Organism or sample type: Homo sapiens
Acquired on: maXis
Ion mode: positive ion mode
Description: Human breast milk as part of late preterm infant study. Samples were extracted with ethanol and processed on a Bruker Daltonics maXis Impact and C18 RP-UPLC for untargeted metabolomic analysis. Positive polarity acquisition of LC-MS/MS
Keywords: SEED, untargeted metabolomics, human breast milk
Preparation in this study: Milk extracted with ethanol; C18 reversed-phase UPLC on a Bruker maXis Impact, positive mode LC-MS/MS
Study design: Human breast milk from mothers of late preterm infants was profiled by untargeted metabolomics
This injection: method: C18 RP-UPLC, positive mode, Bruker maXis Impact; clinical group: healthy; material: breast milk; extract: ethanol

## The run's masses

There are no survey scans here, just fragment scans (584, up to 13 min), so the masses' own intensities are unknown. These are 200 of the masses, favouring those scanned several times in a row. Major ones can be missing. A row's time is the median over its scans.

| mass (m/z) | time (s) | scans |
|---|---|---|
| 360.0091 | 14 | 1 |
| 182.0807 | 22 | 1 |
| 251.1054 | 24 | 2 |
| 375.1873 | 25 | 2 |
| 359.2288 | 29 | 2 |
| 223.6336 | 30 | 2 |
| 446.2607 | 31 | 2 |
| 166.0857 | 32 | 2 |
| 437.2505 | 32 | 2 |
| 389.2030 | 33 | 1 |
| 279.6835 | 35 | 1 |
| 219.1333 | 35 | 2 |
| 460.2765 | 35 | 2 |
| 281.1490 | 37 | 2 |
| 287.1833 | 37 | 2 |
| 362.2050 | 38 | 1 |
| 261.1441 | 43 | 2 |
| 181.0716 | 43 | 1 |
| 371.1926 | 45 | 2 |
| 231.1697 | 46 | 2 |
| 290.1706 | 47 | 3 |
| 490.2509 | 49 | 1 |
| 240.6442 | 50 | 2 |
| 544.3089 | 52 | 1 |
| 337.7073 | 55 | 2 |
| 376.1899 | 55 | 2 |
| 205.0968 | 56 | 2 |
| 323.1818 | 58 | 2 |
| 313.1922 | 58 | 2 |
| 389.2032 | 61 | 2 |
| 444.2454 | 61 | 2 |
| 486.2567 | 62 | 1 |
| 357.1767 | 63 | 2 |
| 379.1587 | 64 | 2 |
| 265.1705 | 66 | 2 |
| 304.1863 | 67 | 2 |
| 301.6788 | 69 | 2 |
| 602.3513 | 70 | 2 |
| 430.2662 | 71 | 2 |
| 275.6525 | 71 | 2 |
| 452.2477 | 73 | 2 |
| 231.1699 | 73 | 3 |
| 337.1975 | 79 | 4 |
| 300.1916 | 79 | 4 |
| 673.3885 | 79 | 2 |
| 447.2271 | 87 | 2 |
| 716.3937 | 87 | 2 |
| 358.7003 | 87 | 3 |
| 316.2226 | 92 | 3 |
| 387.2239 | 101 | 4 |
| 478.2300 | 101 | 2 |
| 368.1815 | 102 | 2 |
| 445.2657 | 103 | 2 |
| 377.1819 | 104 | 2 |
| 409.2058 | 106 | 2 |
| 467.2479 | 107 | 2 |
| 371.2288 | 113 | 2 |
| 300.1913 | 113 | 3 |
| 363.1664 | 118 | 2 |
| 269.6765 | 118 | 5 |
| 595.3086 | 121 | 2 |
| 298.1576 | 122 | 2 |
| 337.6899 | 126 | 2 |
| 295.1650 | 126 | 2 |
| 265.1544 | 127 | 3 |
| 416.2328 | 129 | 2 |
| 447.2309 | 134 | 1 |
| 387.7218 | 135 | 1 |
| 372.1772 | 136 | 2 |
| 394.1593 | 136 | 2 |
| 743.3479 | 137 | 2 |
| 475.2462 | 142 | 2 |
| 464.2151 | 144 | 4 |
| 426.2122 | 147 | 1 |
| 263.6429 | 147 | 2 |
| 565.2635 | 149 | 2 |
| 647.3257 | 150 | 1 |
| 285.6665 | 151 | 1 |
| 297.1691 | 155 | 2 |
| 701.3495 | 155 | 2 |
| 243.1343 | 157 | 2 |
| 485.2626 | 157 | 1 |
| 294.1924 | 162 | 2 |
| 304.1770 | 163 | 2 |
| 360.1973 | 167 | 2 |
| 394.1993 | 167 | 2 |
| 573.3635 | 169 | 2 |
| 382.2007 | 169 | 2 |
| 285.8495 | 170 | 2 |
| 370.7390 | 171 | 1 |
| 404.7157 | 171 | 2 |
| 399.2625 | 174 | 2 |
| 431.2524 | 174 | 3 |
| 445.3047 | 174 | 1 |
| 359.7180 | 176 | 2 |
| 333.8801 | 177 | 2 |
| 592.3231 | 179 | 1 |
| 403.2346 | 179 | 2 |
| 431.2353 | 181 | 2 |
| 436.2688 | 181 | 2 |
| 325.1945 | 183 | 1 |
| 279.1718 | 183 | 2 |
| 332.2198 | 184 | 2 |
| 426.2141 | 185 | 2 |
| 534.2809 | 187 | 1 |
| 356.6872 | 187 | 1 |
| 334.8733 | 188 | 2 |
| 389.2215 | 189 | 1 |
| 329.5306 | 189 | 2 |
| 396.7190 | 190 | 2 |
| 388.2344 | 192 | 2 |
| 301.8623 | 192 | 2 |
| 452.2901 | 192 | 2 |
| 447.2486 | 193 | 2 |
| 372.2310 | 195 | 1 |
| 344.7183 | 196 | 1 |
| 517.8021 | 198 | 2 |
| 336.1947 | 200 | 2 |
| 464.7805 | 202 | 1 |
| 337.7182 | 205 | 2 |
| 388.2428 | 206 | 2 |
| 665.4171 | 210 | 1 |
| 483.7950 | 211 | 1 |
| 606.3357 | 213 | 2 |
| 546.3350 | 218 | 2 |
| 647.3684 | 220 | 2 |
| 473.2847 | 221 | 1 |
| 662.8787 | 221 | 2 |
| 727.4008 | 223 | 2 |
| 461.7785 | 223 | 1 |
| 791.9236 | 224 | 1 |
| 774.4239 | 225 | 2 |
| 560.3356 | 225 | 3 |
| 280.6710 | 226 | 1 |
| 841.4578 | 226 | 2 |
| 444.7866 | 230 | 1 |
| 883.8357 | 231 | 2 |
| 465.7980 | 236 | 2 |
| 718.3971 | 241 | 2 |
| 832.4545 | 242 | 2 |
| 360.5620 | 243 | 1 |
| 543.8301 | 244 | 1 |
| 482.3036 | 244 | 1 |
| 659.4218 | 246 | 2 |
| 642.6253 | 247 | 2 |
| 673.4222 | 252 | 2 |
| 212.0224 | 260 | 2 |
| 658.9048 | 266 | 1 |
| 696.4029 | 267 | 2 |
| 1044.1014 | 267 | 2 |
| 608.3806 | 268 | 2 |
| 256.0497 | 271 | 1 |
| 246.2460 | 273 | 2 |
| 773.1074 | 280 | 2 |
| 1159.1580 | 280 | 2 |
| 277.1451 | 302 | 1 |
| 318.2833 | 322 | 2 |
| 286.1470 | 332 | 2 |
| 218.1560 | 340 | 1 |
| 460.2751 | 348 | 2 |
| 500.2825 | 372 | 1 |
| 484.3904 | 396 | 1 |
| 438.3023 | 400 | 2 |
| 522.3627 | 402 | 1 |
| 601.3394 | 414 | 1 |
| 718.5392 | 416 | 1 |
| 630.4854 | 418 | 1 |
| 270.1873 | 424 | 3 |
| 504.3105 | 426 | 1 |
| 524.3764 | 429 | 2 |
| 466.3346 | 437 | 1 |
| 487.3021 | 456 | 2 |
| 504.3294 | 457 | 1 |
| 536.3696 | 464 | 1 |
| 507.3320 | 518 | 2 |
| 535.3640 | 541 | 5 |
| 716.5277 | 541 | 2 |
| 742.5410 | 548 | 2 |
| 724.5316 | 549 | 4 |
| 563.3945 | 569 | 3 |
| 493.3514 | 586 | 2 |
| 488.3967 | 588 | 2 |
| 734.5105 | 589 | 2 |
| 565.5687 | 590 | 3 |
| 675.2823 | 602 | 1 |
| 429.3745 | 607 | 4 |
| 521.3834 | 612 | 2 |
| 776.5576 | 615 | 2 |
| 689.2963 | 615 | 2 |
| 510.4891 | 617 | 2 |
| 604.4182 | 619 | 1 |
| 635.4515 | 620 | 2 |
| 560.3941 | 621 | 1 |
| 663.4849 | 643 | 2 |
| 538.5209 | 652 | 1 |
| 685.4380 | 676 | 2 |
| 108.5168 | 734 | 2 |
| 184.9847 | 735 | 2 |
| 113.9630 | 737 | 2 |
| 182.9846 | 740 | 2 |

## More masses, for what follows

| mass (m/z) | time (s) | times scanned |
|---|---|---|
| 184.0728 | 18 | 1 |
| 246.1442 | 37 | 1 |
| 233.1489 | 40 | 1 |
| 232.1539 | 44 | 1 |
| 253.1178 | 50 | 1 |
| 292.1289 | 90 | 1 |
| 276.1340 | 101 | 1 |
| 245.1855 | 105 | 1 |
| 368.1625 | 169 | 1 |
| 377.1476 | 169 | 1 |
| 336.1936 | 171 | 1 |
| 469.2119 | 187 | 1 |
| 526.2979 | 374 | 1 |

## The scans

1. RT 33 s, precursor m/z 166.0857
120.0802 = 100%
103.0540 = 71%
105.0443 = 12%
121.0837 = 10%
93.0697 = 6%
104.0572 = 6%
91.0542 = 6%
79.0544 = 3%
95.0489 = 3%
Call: Phenylalanine, C9H11NO2, [M+H]+, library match (level 2). SMILES NC(Cc1ccccc1)C(=O)O.
Assigned peaks:
  120.0802 C8H10N+ phenylalanine immonium
  103.0540 C8H7+
  95.0489 C6H7O+
  93.0697 C7H9+
  91.0542 C7H7+ benzyl/tropylium
  79.0544 C6H7+

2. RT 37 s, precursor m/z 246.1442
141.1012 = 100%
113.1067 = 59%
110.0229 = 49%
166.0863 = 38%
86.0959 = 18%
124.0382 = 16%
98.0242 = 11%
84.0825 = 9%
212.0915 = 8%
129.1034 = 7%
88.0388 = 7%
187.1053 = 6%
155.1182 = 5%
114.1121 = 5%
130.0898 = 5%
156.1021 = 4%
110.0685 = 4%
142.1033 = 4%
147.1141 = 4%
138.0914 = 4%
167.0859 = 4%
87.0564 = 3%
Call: Tentatively Asn-Leu, CC(C)CC(NC(=O)C(N)CC(N)=O)C(=O)O or a related isomer (C10H19N3O4, [M+H]+). (p = 0.64).
Assigned peaks:
  187.1053 C8H15N2O3+
  166.0863 C9H12NO2+
  156.1021 C8H14NO2+
  155.1182 C8H15N2O+
  141.1012 C7H13N2O+
  124.0382 C6H6NO2+
  113.1067 C6H13N2+
  110.0229 C5H4NO2+
  98.0242 C4H4NO2+
  88.0388 C3H6NO2+
  86.0959 C5H12N+

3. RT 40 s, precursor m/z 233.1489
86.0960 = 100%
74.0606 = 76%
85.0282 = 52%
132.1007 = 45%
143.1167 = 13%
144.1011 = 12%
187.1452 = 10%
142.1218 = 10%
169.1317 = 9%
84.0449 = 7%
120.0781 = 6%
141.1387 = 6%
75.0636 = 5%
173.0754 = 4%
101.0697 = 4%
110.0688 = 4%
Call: C10H20N2O4, [M+H]+: Threonylleucine or an isomer (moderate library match). CC(C)CC(NC(=O)C(N)C(C)O)C(=O)O Alternative with the same formula: Thr-Ile (CCC(C)C(NC(=O)C(N)C(C)O)C(=O)O). Class: Organic acids and derivatives / Carboxylic acids and derivatives.
Assigned peaks:
  187.1452 C9H19N2O2+
  169.1317 C9H17N2O+
  143.1167 C7H15N2O+
  142.1218 C8H16NO+
  132.1007 C6H14NO2+
  101.0697 C4H9N2O+
  86.0960 C5H12N+
  84.0449 C4H6NO+
  74.0606 C3H8NO+

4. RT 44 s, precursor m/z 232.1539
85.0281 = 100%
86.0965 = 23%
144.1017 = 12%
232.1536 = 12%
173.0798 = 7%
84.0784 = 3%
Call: Fragments are those of a acylcarnitine. Mass fits CAR 4:0, C11H21NO4, as [M+H]+.
Assigned peaks:
  232.1536 precursor
  173.0798 C8H13O4+
  144.1017 C7H14NO2+
  86.0965 C5H12N+
  85.0281 C4H5O2+

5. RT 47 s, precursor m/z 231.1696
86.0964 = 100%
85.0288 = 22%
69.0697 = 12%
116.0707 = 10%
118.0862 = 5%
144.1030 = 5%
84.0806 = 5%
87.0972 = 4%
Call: Tentatively ValylIsoleucine, CCC(C)C(NC(=O)C(N)C(C)C)C(=O)O or a related isomer (C11H22N2O3, [M+H]+). (p = 0.61). Likely class: Carboxylic acids and derivatives.
Assigned peaks:
  118.0862 C5H12NO2+
  116.0707 C5H10NO2+
  86.0964 C5H12N+
  85.0288 C4H5O2+
  84.0806 C5H10N+
  69.0697 C5H9+

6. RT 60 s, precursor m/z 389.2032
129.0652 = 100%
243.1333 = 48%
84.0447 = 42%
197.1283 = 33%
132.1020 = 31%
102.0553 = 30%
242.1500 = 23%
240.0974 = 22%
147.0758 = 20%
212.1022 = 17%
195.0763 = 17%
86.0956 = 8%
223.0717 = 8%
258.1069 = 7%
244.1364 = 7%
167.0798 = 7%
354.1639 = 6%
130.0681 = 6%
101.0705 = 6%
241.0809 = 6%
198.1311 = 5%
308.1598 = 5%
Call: Tentatively Glu-Gln-Leu, CC(C)CC(NC(=O)C(CCC(N)=O)NC(=O)C(N)CCC(=O)O)C(=O)O or a related isomer (C16H28N4O7, [M+H]+). (p = 0.51). Likely class: Carboxylic acids and derivatives.
Structure candidates for C16H28N4O7 [M+H]+, most likely first:
  Glu-Gln-Leu, CC(C)CC(NC(=O)C(CCC(N)=O)NC(=O)C(N)CCC(=O)O)C(=O)O: 24%
  Glu-Gln-Ile, CCC(C)C(NC(=O)C(CCC(N)=O)NC(=O)C(N)CCC(=O)O)C(=O)O: 6%
  Gln-Glu-Leu, CC(C)CC(NC(=O)C(CCC(=O)O)NC(=O)C(N)CCC(N)=O)C(=O)O: 3%
  not listed: 67%
Assigned peaks:
  354.1639 C16H24N3O6+
  308.1598 C15H22N3O4+
  258.1069 C10H16N3O5+
  243.1333 C11H19N2O4+
  242.1500 C11H20N3O3+
  241.0809 C10H13N2O5+
  240.0974 C10H14N3O4+
  212.1022 C9H14N3O3+
  197.1283 C10H17N2O2+
  195.0763 C9H11N2O3+
  167.0798 C8H11N2O2+
  147.0758 C5H11N2O3+
  132.1020 C6H14NO2+
  129.0652 C5H9N2O2+
  102.0553 C4H8NO2+
  101.0705 C4H9N2O+
  86.0956 C5H12N+
  84.0447 C4H6NO+

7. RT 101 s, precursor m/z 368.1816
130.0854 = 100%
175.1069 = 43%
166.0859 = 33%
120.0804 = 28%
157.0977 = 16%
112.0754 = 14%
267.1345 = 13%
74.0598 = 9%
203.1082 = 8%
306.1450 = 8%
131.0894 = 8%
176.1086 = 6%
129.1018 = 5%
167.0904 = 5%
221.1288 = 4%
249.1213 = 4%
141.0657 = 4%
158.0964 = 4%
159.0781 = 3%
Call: Tentatively Thr-Thr-Phe, CC(O)C(N)C(=O)NC(C(=O)NC(Cc1ccccc1)C(=O)O)C(C)O or a related isomer (C17H25N3O6, [M+H]+). (p = 0.63). Likely class: Polypeptides.
Assigned peaks:
  306.1450 C15H20N3O4+
  267.1345 C13H19N2O4+
  249.1213 C13H17N2O3+
  221.1288 C12H17N2O2+
  175.1069 C7H15N2O3+
  166.0859 C9H12NO2+
  157.0977 C7H13N2O2+
  130.0854 C6H12NO2+
  120.0804 C8H10N+
  112.0754 C6H10NO+
  74.0598 C3H8NO+

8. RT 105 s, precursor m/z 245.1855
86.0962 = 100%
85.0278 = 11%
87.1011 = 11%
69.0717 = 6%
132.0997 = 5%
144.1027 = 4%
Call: Tentatively Leucylleucine, CC(C)CC(N)C(=O)NC(CC(C)C)C(=O)O or a related isomer (C12H24N2O3, [M+H]+). (p = 0.55).
Assigned peaks:
  86.0962 C5H12N+
  85.0278 C4H5O2+

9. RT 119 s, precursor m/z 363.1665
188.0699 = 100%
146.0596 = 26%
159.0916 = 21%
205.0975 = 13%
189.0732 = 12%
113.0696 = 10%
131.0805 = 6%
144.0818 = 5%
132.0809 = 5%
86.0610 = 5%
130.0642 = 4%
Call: Likely CC(O)C(NC(=O)CN)C(=O)NC(Cc1c[nH]c2ccccc12)C(=O)O or a close isomer (C17H22N4O5, [M+H]+). (p = 0.76). Likely class: Carboxylic acids and derivatives.
Assigned peaks:
  205.0975 C11H13N2O2+
  188.0699 C11H10NO2+
  159.0916 C10H11N2+
  146.0596 C9H8NO+
  144.0818 C10H10N+
  132.0809 C9H10N+
  131.0805 C5H11N2O2+
  113.0696 C5H9N2O+
  86.0610 C4H8NO+

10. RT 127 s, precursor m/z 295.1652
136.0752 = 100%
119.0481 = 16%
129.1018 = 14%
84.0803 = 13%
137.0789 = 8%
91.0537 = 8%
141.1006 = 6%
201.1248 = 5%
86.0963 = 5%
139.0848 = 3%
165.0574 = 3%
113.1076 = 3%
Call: [M+H]+ of C15H22N2O4: H-Tyr-Leu-OH, CC(C)CC(NC(=O)C(N)Cc1ccc(O)cc1)C(=O)O, or an isomer much like it. (p = 0.92). Likely class: Carboxylic acids and derivatives.
Structure candidates for C15H22N2O4 [M+H]+, most likely first:
  H-Tyr-Leu-OH, CC(C)CC(NC(=O)C(N)Cc1ccc(O)cc1)C(=O)O: 39%
  H-Tyr-Ile-OH, CCC(C)C(NC(=O)C(N)Cc1ccc(O)cc1)C(=O)O: 9%
  not listed: 52%
Assigned peaks:
  201.1248 C14H17O+
  141.1006 C7H13N2O+
  136.0752 C8H10NO+
  119.0481 C8H7O+
  91.0537 C7H7+
  86.0963 C5H12N+
  84.0803 C5H10N+

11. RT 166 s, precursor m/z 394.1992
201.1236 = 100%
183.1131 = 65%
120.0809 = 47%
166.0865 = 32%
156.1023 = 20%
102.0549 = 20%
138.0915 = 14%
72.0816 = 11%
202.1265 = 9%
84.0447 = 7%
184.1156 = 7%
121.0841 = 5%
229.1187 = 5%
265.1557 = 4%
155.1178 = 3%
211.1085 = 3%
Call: [M+H]+, C19H27N3O6, CC(C)C(NC(=O)C(N)CCC(=O)O)C(=O)NC(Cc1ccccc1)C(=O)O, Glu-Val-Phe [level 2].
Assigned peaks:
  229.1187 C10H17N2O4+
  211.1085 C10H15N2O3+
  201.1236 C9H17N2O3+
  183.1131 C9H15N2O2+
  166.0865 C9H12NO2+
  156.1023 C8H14NO2+
  155.1178 C8H15N2O+
  138.0915 C8H12NO+
  120.0809 C8H10N+ phenylalanine immonium
  102.0549 C4H8NO2+
  84.0447 C4H6NO+
  72.0816 C4H10N+ valine immonium

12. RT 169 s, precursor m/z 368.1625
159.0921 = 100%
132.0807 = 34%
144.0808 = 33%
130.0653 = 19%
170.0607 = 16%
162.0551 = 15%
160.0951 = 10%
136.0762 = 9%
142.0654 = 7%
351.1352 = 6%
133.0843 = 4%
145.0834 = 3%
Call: Likely Tryptophyltyrosine, NC(Cc1c[nH]c2ccccc12)C(=O)NC(Cc1ccc(O)cc1)C(=O)O or a close isomer (C20H21N3O4, [M+H]+). (p = 0.76).
Assigned peaks:
  351.1352 C20H19N2O4+
  170.0607 C11H8NO+
  162.0551 C9H8NO2+
  159.0921 C10H11N2+
  144.0808 C10H10N+
  142.0654 C10H8N+
  136.0762 C8H10NO+
  132.0807 C9H10N+
  130.0653 C9H8N+

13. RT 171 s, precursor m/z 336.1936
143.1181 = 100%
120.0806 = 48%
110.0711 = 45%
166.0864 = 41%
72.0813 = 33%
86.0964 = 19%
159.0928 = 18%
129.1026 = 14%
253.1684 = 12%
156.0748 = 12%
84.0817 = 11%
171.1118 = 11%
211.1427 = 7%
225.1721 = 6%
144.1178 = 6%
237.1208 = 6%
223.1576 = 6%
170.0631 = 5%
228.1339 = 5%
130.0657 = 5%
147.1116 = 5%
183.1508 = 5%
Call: Tentatively Ala-Val-Phe, CC(N)C(=O)NC(C(=O)NC(Cc1ccccc1)C(=O)O)C(C)C or a related isomer (C17H25N3O4, [M+H]+). (p = 0.52).
Structure candidates for C17H25N3O4 [M+H]+, most likely first:
  Ala-Val-Phe, CC(N)C(=O)NC(C(=O)NC(Cc1ccccc1)C(=O)O)C(C)C: 24%
  Val-Ala-Phe, CC(NC(=O)C(N)C(C)C)C(=O)NC(Cc1ccccc1)C(=O)O: 7%
  not listed: 69%
Assigned peaks:
  237.1208 C12H17N2O3+
  228.1339 C10H18N3O3+
  211.1427 C11H19N2O2+
  171.1118 C8H15N2O2+
  166.0864 C9H12NO2+
  156.0748 C6H10N3O2+
  147.1116 C6H15N2O2+
  143.1181 C7H15N2O+
  130.0657 C9H8N+
  120.0806 C8H10N+
  110.0711 C5H8N3+
  86.0964 C5H12N+
  84.0817 C5H10N+
  72.0813 C4H10N+

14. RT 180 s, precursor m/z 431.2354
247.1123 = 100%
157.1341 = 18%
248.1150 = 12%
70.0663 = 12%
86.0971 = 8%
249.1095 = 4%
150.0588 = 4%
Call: Tentatively CCC(C)C(NC(=O)C(C)N)C(=O)N1CCCC1C(=O)NC(CCSC)C(=O)O or a related isomer (C19H34N4O5S, [M+H]+). (p = 0.51).
Structure candidates for C19H34N4O5S [M+H]+, most likely first:
  CCC(C)C(NC(=O)C(C)N)C(=O)N1CCCC1C(=O)NC(CCSC)C(=O)O: 35%
  CSCCC(NC(=O)C1CCCN1C(=O)C(CC(C)C)NC(=O)C(C)N)C(=O)O: 18%
  not listed: 47%
Assigned peaks:
  249.1095 C14H17O4+
  247.1123 C10H19N2O3S+
  157.1341 C8H17N2O+
  86.0971 C5H12N+
  70.0663 C4H8N+

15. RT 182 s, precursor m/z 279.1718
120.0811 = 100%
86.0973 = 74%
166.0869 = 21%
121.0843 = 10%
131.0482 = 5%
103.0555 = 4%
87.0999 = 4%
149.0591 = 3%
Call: [M+H]+, C15H22N2O3, C(C)(C)CC(N)C(=O)NC(Cc1ccccc1)C(=O)O, H-Leu-Phe-OH [level 2] Isomers are not excluded. Belongs to Organic acids and derivatives / Carboxylic acids and derivatives.
Assigned peaks:
  166.0869 C9H12NO2+
  120.0811 C8H10N+
  86.0973 C5H12N+

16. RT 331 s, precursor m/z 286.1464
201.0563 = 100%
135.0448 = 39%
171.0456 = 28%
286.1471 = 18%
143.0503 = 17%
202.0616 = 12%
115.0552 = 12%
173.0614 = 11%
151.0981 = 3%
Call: Level 2: Piperine | C17H19NO3 | [M+H]+ | O=C(C=CC=Cc1ccc2c(c1)OCO2)N1CCCCC1. Compound class: Alkaloids and derivatives.
Assigned peaks:
  135.0448 C8H7O2+
  115.0552 C9H7+

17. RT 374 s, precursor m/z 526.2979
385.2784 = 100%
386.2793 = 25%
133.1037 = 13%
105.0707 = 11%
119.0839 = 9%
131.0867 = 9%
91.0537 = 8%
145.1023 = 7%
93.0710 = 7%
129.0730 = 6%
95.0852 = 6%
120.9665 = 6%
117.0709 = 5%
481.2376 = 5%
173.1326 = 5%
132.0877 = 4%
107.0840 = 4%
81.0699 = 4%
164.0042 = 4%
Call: Tentative: LPE 22:6 (C27H44NO7P, [M+H]+). Double-bond position and branching are not determined.
Assigned peaks:
  173.1326 C13H17+
  119.0839 C9H11+
  117.0709 C9H9+
  107.0840 C8H11+
  105.0707 C8H9+
  95.0852 C7H11+
  93.0710 C7H9+
  91.0537 C7H7+

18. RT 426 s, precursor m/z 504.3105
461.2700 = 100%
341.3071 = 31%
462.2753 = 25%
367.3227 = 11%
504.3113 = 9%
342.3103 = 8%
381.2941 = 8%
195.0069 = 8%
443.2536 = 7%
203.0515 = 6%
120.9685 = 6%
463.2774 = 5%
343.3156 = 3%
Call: Tentatively the lipid LPE 18:0 (C23H48NO7P, [M+Na]+). Much of the strong signal is not assigned to this ion.

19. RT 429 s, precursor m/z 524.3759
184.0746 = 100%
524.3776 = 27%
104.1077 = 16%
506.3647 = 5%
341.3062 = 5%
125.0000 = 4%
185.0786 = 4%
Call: C26H54NO7P, seen as [M+H]+: LPC 18:0.
Assigned peaks:
  184.0746 C12H10NO+
  125.0000 C2H6O4P+
  104.1077 C5H14NO+

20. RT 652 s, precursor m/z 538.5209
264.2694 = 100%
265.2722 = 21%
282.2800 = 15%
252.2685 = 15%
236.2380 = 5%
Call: The fragments point to ceramide: Cer 18:1;O2/16:0, C34H67NO3, [M+H]+. Double-bond positions are not determined.
Assigned peaks:
  282.2800 C18H36NO+
  264.2694 C18H34N+
  252.2685 C17H34N+
  236.2380 C16H30N+

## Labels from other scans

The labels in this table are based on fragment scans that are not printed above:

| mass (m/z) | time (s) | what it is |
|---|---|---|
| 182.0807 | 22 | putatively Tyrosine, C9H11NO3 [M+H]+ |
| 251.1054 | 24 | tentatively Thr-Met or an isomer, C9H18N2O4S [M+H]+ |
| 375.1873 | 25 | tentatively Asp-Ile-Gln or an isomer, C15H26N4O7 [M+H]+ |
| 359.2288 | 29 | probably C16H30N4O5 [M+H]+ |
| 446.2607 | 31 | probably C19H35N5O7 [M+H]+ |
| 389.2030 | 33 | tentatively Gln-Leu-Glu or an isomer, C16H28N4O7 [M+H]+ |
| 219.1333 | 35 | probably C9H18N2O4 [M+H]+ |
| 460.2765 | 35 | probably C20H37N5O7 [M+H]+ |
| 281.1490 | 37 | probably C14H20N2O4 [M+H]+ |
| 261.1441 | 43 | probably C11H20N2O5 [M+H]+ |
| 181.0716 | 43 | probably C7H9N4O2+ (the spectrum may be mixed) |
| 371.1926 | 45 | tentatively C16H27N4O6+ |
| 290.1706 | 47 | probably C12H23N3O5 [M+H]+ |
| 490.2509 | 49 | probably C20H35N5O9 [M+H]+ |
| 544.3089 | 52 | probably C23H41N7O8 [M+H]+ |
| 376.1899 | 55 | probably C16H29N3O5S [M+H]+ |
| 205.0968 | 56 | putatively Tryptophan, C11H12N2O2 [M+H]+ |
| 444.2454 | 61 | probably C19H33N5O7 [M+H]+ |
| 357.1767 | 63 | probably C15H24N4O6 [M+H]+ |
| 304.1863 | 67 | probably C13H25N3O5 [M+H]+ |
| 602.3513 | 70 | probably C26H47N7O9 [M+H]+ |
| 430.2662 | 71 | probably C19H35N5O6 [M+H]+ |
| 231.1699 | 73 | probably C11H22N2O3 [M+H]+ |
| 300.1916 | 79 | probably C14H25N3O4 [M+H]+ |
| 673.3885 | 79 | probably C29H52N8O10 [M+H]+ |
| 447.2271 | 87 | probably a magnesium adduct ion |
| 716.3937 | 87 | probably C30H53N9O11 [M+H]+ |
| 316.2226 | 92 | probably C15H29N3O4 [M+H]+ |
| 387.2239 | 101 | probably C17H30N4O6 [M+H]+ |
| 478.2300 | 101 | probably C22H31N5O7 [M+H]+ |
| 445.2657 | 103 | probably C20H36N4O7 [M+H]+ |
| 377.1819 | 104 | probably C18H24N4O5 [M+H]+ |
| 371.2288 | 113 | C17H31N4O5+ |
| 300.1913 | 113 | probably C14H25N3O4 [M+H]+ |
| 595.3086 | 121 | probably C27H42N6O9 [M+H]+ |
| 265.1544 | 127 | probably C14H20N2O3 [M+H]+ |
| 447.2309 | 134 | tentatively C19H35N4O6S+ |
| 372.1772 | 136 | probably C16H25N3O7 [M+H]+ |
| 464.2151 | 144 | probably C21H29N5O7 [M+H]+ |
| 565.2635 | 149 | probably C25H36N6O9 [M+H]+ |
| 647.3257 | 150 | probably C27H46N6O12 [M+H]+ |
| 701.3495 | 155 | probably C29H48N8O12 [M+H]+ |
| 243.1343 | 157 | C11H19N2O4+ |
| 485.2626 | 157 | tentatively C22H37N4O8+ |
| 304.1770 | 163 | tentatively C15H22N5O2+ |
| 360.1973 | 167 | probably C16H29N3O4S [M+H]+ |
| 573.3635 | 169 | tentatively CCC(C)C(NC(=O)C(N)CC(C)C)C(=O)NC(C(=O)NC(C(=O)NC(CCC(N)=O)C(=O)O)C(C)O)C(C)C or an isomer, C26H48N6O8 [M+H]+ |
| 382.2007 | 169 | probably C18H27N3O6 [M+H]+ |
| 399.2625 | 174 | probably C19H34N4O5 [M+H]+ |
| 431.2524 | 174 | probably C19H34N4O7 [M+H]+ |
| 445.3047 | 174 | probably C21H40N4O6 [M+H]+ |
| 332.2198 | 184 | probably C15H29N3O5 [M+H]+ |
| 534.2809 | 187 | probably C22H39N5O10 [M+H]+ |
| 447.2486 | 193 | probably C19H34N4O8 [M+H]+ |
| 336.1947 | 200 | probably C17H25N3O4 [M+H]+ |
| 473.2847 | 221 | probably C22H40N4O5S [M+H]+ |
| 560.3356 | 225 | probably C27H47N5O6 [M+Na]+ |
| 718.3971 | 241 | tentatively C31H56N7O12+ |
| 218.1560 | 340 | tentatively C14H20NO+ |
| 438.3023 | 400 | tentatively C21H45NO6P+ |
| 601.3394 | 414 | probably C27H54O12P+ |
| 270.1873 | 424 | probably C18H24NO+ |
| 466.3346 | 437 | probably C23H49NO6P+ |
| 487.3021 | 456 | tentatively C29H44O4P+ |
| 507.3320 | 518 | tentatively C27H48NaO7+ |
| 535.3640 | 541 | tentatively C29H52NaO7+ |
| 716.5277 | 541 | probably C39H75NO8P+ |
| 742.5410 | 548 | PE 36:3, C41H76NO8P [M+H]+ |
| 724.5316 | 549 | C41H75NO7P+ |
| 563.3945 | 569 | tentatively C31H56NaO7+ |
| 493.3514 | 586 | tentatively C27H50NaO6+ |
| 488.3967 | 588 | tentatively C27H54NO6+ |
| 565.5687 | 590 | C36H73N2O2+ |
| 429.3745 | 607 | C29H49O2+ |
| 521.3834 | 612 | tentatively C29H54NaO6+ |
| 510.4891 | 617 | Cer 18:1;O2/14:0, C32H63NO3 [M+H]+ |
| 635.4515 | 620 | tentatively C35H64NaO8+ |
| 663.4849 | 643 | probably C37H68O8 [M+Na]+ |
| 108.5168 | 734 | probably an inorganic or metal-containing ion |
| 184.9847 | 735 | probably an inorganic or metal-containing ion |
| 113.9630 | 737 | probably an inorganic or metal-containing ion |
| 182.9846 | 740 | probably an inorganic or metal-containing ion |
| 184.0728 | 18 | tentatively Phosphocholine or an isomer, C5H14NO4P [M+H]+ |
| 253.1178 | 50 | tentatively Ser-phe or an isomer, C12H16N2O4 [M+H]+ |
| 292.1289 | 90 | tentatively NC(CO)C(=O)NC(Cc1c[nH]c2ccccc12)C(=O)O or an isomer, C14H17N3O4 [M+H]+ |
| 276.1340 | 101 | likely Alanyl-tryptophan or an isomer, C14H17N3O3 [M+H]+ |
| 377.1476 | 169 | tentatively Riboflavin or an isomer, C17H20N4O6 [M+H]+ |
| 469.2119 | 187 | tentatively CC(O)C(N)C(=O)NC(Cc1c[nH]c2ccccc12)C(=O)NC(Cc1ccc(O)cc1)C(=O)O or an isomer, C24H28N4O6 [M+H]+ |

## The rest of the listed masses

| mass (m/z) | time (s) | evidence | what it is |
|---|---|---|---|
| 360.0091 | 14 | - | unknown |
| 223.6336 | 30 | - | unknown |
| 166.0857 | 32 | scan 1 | putatively Phenylalanine, C9H11NO2 [M+H]+ |
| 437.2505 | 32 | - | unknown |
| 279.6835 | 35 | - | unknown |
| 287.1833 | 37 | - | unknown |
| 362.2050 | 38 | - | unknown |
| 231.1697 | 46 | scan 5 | tentatively ValylIsoleucine or an isomer, C11H22N2O3 [M+H]+ |
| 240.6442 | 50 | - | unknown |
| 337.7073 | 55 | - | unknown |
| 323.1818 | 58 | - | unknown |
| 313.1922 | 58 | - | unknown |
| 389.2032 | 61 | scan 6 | tentatively Glu-Gln-Leu or an isomer, C16H28N4O7 [M+H]+ |
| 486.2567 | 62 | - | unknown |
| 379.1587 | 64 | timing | probably [M+Na]+ of the molecule that gives 357.1767 (C15H24N4O6) |
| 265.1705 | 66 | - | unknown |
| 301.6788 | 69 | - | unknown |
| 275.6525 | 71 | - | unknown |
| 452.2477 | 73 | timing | probably [M+Na]+ of the molecule that gives 430.2662 (C19H35N5O6) |
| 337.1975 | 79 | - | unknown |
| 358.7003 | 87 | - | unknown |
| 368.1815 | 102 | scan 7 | tentatively Thr-Thr-Phe or an isomer, C17H25N3O6 [M+H]+ |
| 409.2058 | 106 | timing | probably [M+Na]+ of the molecule that gives 387.2239 (C17H30N4O6) |
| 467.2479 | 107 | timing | probably [M+Na]+ of the molecule that gives 445.2657 (C20H36N4O7) |
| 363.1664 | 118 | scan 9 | likely CC(O)C(NC(=O)CN)C(=O)NC(Cc1c[nH]c2ccccc12)C(=O)O or an isomer, C17H22N4O5 [M+H]+ |
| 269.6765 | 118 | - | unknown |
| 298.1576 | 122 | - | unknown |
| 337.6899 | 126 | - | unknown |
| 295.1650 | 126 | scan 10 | H-Tyr-Leu-OH or an isomer, C15H22N2O4 [M+H]+ |
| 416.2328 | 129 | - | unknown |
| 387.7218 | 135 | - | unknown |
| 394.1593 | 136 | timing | probably [M+Na]+ of the molecule that gives 372.1772 (C16H25N3O7) |
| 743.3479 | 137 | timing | probably [2M+H]+ of the molecule that gives 372.1772 (C16H25N3O7) |
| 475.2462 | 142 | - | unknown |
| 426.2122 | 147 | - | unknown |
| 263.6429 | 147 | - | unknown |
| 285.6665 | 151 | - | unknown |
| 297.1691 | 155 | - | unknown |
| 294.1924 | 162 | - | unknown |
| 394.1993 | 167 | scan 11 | putatively Glu-Val-Phe, C19H27N3O6 [M+H]+ |
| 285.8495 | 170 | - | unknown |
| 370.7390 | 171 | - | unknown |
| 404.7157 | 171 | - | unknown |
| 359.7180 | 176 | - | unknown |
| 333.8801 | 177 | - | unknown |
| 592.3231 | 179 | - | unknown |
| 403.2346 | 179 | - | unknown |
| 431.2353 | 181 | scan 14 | tentatively CCC(C)C(NC(=O)C(C)N)C(=O)N1CCCC1C(=O)NC(CCSC)C(=O)O or an isomer, C19H34N4O5S [M+H]+ |
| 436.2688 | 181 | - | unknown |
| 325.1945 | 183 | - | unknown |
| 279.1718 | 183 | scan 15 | putatively H-Leu-Phe-OH or an isomer, C15H22N2O3 [M+H]+ |
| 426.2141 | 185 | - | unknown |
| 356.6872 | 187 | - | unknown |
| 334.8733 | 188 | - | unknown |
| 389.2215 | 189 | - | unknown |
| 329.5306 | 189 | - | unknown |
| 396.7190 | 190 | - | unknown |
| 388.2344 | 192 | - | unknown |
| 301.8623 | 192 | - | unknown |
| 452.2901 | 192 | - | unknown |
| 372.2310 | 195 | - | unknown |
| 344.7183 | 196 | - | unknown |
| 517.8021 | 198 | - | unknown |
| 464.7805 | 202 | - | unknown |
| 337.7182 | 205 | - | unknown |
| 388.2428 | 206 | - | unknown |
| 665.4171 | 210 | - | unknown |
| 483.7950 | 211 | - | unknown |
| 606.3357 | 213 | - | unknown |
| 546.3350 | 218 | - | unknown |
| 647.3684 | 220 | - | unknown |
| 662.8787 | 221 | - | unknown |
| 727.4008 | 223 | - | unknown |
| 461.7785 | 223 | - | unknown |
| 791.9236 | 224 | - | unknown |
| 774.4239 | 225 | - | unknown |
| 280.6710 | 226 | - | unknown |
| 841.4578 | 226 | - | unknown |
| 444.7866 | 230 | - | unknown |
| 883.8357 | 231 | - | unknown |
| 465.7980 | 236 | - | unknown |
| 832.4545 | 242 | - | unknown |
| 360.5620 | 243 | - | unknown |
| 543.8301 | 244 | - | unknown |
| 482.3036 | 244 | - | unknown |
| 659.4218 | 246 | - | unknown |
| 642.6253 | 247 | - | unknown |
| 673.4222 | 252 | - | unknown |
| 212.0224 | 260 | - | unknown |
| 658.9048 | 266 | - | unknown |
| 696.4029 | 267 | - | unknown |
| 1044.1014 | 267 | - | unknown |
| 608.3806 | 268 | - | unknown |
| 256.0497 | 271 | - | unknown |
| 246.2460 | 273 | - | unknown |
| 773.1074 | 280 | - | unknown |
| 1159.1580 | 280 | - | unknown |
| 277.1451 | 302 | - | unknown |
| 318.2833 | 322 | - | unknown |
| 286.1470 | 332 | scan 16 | putatively Piperine, C17H19NO3 [M+H]+ |
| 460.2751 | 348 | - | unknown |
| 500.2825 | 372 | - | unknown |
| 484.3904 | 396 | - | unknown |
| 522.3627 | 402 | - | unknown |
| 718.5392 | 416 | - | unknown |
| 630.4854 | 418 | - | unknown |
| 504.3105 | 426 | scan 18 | tentatively LPE 18:0, C23H48NO7P [M+Na]+ (the spectrum may be mixed) |
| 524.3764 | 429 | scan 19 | putatively LPC 18:0, C26H54NO7P [M+H]+ |
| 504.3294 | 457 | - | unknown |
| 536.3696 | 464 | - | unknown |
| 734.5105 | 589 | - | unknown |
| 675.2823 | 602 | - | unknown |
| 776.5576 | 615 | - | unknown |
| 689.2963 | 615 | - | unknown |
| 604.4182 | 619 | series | probably an ethoxylated polymer, one of a series 44.026 Da apart in neutral mass |
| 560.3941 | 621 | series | probably an ethoxylated polymer, one of a series 44.026 Da apart in neutral mass |
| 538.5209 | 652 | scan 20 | Cer 18:1;O2/16:0, C34H67NO3 [M+H]+ |
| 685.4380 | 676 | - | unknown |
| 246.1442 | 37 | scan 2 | tentatively Asn-Leu or an isomer, C10H19N3O4 [M+H]+ |
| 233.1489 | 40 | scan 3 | tentatively Threonylleucine or an isomer, C10H20N2O4 [M+H]+ |
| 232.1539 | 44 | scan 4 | CAR 4:0, C11H21NO4 [M+H]+ |
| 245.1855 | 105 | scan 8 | tentatively Leucylleucine or an isomer, C12H24N2O3 [M+H]+ |
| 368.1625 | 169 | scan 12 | likely Tryptophyltyrosine or an isomer, C20H21N3O4 [M+H]+ |
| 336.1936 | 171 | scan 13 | tentatively Ala-Val-Phe or an isomer, C17H25N3O4 [M+H]+ |
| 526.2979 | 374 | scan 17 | tentatively LPE 22:6 or an isomer, C27H44NO7P [M+H]+ |

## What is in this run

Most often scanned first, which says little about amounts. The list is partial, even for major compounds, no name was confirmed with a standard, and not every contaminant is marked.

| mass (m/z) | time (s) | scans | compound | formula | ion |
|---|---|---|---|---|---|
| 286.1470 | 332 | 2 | putatively Piperine | C17H19NO3 | [M+H]+ |
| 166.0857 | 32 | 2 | putatively Phenylalanine | C9H11NO2 | [M+H]+ |
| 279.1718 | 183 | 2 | putatively H-Leu-Phe-OH or an isomer | C15H22N2O3 | [M+H]+ |
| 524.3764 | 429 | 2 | putatively LPC 18:0 | C26H54NO7P | [M+H]+ |
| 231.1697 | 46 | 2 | tentatively ValylIsoleucine or an isomer | C11H22N2O3 | [M+H]+ |
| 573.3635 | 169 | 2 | tentatively CCC(C)C(NC(=O)C(N)CC(C)C)C(=O)NC(C(=O)NC(C(=O)NC(CCC(N)=O)C(=O)O)C(C)O)C(C)C or an isomer | C26H48N6O8 | [M+H]+ |
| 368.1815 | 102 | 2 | tentatively Thr-Thr-Phe or an isomer | C17H25N3O6 | [M+H]+ |
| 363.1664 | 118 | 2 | likely CC(O)C(NC(=O)CN)C(=O)NC(Cc1c[nH]c2ccccc12)C(=O)O or an isomer | C17H22N4O5 | [M+H]+ |
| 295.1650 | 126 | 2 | H-Tyr-Leu-OH or an isomer | C15H22N2O4 | [M+H]+ |
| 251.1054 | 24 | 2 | tentatively Thr-Met or an isomer | C9H18N2O4S | [M+H]+ |
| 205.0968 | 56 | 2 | putatively Tryptophan | C11H12N2O2 | [M+H]+ |
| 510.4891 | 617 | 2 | Cer 18:1;O2/14:0 | C32H63NO3 | [M+H]+ |
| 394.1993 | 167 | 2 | putatively Glu-Val-Phe | C19H27N3O6 | [M+H]+ |
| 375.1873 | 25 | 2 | tentatively Asp-Ile-Gln or an isomer | C15H26N4O7 | [M+H]+ |
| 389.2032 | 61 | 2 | tentatively Glu-Gln-Leu or an isomer | C16H28N4O7 | [M+H]+ |
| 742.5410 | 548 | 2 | PE 36:3 | C41H76NO8P | [M+H]+ |
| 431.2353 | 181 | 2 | tentatively CCC(C)C(NC(=O)C(C)N)C(=O)N1CCCC1C(=O)NC(CCSC)C(=O)O or an isomer | C19H34N4O5S | [M+H]+ |
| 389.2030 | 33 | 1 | tentatively Gln-Leu-Glu or an isomer | C16H28N4O7 | [M+H]+ |
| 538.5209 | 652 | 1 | Cer 18:1;O2/16:0 | C34H67NO3 | [M+H]+ |
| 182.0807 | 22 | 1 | putatively Tyrosine | C9H11NO3 | [M+H]+ |
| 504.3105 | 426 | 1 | tentatively LPE 18:0 (the spectrum may be mixed) | C23H48NO7P | [M+Na]+ |
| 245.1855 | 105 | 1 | tentatively Leucylleucine or an isomer | C12H24N2O3 | [M+H]+ |
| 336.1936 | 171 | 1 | tentatively Ala-Val-Phe or an isomer | C17H25N3O4 | [M+H]+ |
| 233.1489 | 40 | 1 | tentatively Threonylleucine or an isomer | C10H20N2O4 | [M+H]+ |
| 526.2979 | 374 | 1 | tentatively LPE 22:6 or an isomer | C27H44NO7P | [M+H]+ |
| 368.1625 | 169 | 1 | likely Tryptophyltyrosine or an isomer | C20H21N3O4 | [M+H]+ |
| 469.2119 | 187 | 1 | tentatively CC(O)C(N)C(=O)NC(Cc1c[nH]c2ccccc12)C(=O)NC(Cc1ccc(O)cc1)C(=O)O or an isomer | C24H28N4O6 | [M+H]+ |
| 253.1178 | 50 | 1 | tentatively Ser-phe or an isomer | C12H16N2O4 | [M+H]+ |
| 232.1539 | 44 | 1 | CAR 4:0 | C11H21NO4 | [M+H]+ |
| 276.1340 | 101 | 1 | likely Alanyl-tryptophan or an isomer | C14H17N3O3 | [M+H]+ |
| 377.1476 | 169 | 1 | tentatively Riboflavin or an isomer | C17H20N4O6 | [M+H]+ |
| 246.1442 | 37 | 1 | tentatively Asn-Leu or an isomer | C10H19N3O4 | [M+H]+ |
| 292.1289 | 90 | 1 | tentatively NC(CO)C(=O)NC(Cc1c[nH]c2ccccc12)C(=O)O or an isomer | C14H17N3O4 | [M+H]+ |
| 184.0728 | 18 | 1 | tentatively Phosphocholine or an isomer | C5H14NO4P | [M+H]+ |